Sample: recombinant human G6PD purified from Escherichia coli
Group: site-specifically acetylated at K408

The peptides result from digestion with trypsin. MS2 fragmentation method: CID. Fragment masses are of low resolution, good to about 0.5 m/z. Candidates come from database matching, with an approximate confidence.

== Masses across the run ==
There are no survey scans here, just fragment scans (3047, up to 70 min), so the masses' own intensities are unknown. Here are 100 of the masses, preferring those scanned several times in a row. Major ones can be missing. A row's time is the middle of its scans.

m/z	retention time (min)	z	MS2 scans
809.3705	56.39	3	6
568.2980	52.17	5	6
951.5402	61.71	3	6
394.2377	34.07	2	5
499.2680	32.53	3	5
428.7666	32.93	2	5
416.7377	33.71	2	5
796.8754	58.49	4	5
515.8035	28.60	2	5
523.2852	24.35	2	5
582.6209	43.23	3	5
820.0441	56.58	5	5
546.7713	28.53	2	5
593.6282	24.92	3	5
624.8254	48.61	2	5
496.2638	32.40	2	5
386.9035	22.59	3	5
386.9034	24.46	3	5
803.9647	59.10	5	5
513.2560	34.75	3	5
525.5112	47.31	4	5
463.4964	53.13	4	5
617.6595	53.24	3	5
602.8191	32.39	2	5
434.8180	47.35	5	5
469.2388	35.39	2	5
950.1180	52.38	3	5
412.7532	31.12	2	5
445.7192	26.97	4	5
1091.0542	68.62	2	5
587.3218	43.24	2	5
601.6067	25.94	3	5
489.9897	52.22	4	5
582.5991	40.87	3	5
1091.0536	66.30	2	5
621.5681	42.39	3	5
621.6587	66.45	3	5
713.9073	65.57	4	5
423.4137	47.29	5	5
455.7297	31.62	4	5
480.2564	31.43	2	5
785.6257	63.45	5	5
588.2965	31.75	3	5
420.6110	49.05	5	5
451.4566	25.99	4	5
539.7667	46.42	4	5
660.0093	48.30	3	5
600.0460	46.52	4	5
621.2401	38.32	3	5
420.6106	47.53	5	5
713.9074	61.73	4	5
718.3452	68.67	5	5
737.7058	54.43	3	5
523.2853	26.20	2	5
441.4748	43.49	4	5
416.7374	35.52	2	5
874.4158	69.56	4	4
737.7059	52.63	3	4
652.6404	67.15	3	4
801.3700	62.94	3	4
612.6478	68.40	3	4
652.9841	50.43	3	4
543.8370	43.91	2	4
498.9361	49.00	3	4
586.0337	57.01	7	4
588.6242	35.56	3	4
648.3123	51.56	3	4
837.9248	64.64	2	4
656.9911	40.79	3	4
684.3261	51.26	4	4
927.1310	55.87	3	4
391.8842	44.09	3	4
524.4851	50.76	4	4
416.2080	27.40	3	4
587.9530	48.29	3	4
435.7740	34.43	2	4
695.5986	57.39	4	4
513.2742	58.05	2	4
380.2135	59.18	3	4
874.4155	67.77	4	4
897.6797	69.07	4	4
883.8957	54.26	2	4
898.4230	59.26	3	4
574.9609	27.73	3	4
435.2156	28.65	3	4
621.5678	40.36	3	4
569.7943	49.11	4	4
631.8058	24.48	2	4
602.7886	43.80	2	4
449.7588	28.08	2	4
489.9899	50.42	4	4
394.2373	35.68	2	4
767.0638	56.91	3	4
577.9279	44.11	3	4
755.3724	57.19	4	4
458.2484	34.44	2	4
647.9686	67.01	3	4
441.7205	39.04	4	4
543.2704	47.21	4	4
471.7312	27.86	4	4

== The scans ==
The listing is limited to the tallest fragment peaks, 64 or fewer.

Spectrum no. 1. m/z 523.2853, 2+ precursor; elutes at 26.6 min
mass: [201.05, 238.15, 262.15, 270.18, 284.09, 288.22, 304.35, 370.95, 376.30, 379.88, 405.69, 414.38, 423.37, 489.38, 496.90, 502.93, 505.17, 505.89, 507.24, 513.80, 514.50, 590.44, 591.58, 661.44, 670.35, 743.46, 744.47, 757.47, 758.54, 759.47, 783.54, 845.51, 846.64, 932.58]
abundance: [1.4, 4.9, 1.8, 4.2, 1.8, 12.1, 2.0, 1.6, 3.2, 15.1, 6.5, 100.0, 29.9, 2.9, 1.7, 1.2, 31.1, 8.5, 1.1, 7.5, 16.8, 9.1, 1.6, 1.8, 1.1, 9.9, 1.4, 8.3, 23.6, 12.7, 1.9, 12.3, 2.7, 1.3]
Rank 1: LSSPATLNSR
Confidence in the match: 0.99
Close rivals: n/a
From: Trypsin (P00761, Sus scrofa), a common contaminant
What each peak is: 270.18: b3-H2O; 288.22: b3; 376.30: y3; 379.88: y7++; 414.38: y8-H2O++; 423.37: y8++; 489.38: y4; 514.50: precursor-H2O++; 590.44: y5; 591.58: y5 iso1; 758.54: y7; 759.47: y7 iso1; 845.51: y8; 846.64: y8 iso1

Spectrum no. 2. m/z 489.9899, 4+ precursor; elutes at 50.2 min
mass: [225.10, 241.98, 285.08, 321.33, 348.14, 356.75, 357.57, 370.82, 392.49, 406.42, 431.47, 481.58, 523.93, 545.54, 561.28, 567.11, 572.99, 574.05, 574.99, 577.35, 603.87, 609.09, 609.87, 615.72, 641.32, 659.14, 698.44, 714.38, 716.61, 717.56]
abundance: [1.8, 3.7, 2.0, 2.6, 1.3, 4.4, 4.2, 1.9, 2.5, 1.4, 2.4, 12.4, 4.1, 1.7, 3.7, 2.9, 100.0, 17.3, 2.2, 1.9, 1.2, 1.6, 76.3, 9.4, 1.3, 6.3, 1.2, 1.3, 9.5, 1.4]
Rank 1: LQFHDVAGDIFHQQC(pam)K
Confidence in the match: 0.70
Close rivals: n/a
From: Glucose-6-phosphate 1-dehydrogenase (G6PD, P11413), if the peptide is right
What each peak is: 523.93: y13+++; 572.99: y14+++; 615.72: y15+++; 659.14: y11++; 716.61: y12++

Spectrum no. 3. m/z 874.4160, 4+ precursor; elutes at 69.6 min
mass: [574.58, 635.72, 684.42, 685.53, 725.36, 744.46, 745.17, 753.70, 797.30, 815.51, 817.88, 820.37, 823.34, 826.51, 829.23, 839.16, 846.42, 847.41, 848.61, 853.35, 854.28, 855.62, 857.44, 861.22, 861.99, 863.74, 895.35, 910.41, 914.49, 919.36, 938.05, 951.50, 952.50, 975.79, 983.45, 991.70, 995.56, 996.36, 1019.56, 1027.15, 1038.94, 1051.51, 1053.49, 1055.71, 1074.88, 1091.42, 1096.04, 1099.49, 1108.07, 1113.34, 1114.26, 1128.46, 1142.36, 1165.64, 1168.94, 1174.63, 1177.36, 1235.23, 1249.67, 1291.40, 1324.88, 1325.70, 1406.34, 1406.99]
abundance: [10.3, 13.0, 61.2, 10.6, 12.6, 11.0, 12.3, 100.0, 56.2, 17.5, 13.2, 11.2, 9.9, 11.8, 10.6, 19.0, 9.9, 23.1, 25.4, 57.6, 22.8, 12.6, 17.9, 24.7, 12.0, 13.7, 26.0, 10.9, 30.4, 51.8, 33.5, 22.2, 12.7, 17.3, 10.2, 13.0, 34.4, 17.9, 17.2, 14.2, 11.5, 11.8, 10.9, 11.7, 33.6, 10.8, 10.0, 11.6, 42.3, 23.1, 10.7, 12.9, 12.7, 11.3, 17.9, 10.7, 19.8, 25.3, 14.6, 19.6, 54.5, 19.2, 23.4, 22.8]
Rank 1: AEGSDVANAVLDGADC(cam)IMLSGETAKGDYPLEAVR
Confidence in the match: 0.99
Close rivals: n/a
From: Pyruvate kinase PKM (PKM, P14618)
What each peak is: 684.42: y6; 685.53: y6 iso1; 744.46: b8; 753.70: y14++; 797.30: b9-H2O or y15++; 815.51: b9; 847.41: y7; 895.35: b18++; 914.49: b10; 919.36: y17++; 975.79: y18++; 995.56: b20++; 1019.56: y9; 1055.71: y19++; 1113.34: y20++; 1174.63: b24++; 1177.36: y22++; 1291.40: y24++; 1324.88: b27++; 1406.34: b28++

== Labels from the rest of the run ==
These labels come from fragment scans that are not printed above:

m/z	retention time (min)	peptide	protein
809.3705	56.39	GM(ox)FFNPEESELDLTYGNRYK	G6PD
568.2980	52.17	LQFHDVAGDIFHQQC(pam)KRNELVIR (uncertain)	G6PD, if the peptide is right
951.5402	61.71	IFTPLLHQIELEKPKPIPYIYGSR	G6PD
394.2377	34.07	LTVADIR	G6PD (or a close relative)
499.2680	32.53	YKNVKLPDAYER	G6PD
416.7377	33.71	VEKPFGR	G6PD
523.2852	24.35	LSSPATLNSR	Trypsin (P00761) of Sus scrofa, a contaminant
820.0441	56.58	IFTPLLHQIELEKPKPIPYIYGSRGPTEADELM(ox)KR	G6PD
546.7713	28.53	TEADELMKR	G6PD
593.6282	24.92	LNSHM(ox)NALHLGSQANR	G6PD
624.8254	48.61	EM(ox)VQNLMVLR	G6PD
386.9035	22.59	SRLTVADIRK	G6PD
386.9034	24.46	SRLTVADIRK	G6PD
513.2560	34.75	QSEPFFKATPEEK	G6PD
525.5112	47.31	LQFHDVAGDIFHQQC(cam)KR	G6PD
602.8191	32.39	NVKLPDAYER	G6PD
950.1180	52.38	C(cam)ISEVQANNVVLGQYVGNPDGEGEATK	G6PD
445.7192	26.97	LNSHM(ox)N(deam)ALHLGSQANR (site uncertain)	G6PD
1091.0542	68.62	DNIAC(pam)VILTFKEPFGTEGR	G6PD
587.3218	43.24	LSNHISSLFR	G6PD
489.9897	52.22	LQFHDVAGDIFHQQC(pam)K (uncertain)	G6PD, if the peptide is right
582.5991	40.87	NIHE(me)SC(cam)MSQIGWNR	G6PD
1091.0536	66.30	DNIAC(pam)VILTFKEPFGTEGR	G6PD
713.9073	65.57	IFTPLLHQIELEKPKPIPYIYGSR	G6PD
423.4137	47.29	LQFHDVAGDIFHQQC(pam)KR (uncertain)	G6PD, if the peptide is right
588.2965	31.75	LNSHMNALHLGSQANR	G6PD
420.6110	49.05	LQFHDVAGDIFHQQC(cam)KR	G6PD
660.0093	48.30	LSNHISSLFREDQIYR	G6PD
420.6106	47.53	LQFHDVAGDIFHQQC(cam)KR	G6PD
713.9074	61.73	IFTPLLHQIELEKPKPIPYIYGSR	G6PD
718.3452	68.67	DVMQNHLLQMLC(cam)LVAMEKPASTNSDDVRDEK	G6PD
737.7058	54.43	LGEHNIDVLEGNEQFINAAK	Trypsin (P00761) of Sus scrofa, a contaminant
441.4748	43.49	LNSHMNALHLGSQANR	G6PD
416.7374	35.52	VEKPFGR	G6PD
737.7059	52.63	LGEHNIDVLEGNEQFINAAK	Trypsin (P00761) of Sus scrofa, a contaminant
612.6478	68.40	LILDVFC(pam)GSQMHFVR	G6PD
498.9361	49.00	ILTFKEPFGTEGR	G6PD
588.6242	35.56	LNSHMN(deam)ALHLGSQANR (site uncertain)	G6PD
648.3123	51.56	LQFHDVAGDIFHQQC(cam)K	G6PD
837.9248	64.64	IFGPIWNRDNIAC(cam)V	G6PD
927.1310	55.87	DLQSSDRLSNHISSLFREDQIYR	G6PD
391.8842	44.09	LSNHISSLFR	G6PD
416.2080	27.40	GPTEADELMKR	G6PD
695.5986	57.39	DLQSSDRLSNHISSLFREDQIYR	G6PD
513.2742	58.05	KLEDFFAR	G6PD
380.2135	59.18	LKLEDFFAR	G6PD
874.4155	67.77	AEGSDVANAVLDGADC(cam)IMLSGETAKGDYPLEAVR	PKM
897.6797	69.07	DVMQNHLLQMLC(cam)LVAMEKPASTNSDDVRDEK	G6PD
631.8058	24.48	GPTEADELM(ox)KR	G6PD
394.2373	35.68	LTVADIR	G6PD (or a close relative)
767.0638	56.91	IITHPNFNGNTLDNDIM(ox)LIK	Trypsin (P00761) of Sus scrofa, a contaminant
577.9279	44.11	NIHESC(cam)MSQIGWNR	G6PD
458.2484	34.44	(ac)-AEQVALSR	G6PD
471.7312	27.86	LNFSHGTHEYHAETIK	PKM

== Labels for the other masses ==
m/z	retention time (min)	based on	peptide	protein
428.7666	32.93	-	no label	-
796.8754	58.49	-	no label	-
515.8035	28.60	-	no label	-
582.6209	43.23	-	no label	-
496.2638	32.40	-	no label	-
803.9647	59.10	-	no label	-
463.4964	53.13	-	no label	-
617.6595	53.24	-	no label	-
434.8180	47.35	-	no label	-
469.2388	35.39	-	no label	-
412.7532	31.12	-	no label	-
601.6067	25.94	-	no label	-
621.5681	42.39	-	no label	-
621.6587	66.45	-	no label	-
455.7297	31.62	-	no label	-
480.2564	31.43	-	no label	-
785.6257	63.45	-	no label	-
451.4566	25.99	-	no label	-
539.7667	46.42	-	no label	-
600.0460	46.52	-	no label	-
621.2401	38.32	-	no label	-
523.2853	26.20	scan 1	LSSPATLNSR	Trypsin (P00761) of Sus scrofa, a contaminant
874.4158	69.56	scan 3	AEGSDVANAVLDGADC(cam)IMLSGETAKGDYPLEAVR	PKM
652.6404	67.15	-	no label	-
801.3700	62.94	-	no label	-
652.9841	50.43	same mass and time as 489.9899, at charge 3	LQFHDVAGDIFHQQC(pam)K (uncertain)	G6PD, if the peptide is right
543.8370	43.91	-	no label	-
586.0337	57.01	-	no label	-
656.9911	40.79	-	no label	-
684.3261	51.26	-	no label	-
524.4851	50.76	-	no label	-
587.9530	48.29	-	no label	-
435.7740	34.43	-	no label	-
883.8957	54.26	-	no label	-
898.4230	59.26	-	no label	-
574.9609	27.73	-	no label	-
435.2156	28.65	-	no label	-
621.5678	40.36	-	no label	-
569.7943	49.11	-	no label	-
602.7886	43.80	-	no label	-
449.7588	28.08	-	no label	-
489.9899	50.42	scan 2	LQFHDVAGDIFHQQC(pam)K (uncertain)	G6PD, if the peptide is right
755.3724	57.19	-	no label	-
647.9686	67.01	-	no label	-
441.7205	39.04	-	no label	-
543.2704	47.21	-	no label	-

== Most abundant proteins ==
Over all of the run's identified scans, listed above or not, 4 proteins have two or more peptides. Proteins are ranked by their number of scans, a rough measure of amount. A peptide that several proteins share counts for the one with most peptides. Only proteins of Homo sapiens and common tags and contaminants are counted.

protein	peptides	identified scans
Glucose-6-phosphate 1-dehydrogenase (G6PD, P11413)	94	1291
Pyruvate kinase PKM (PKM, P14618)	14	114
Trypsin (P00761, Sus scrofa), a common contaminant	4	40
Spatacsin (SPG11, Q96JI7)	2	2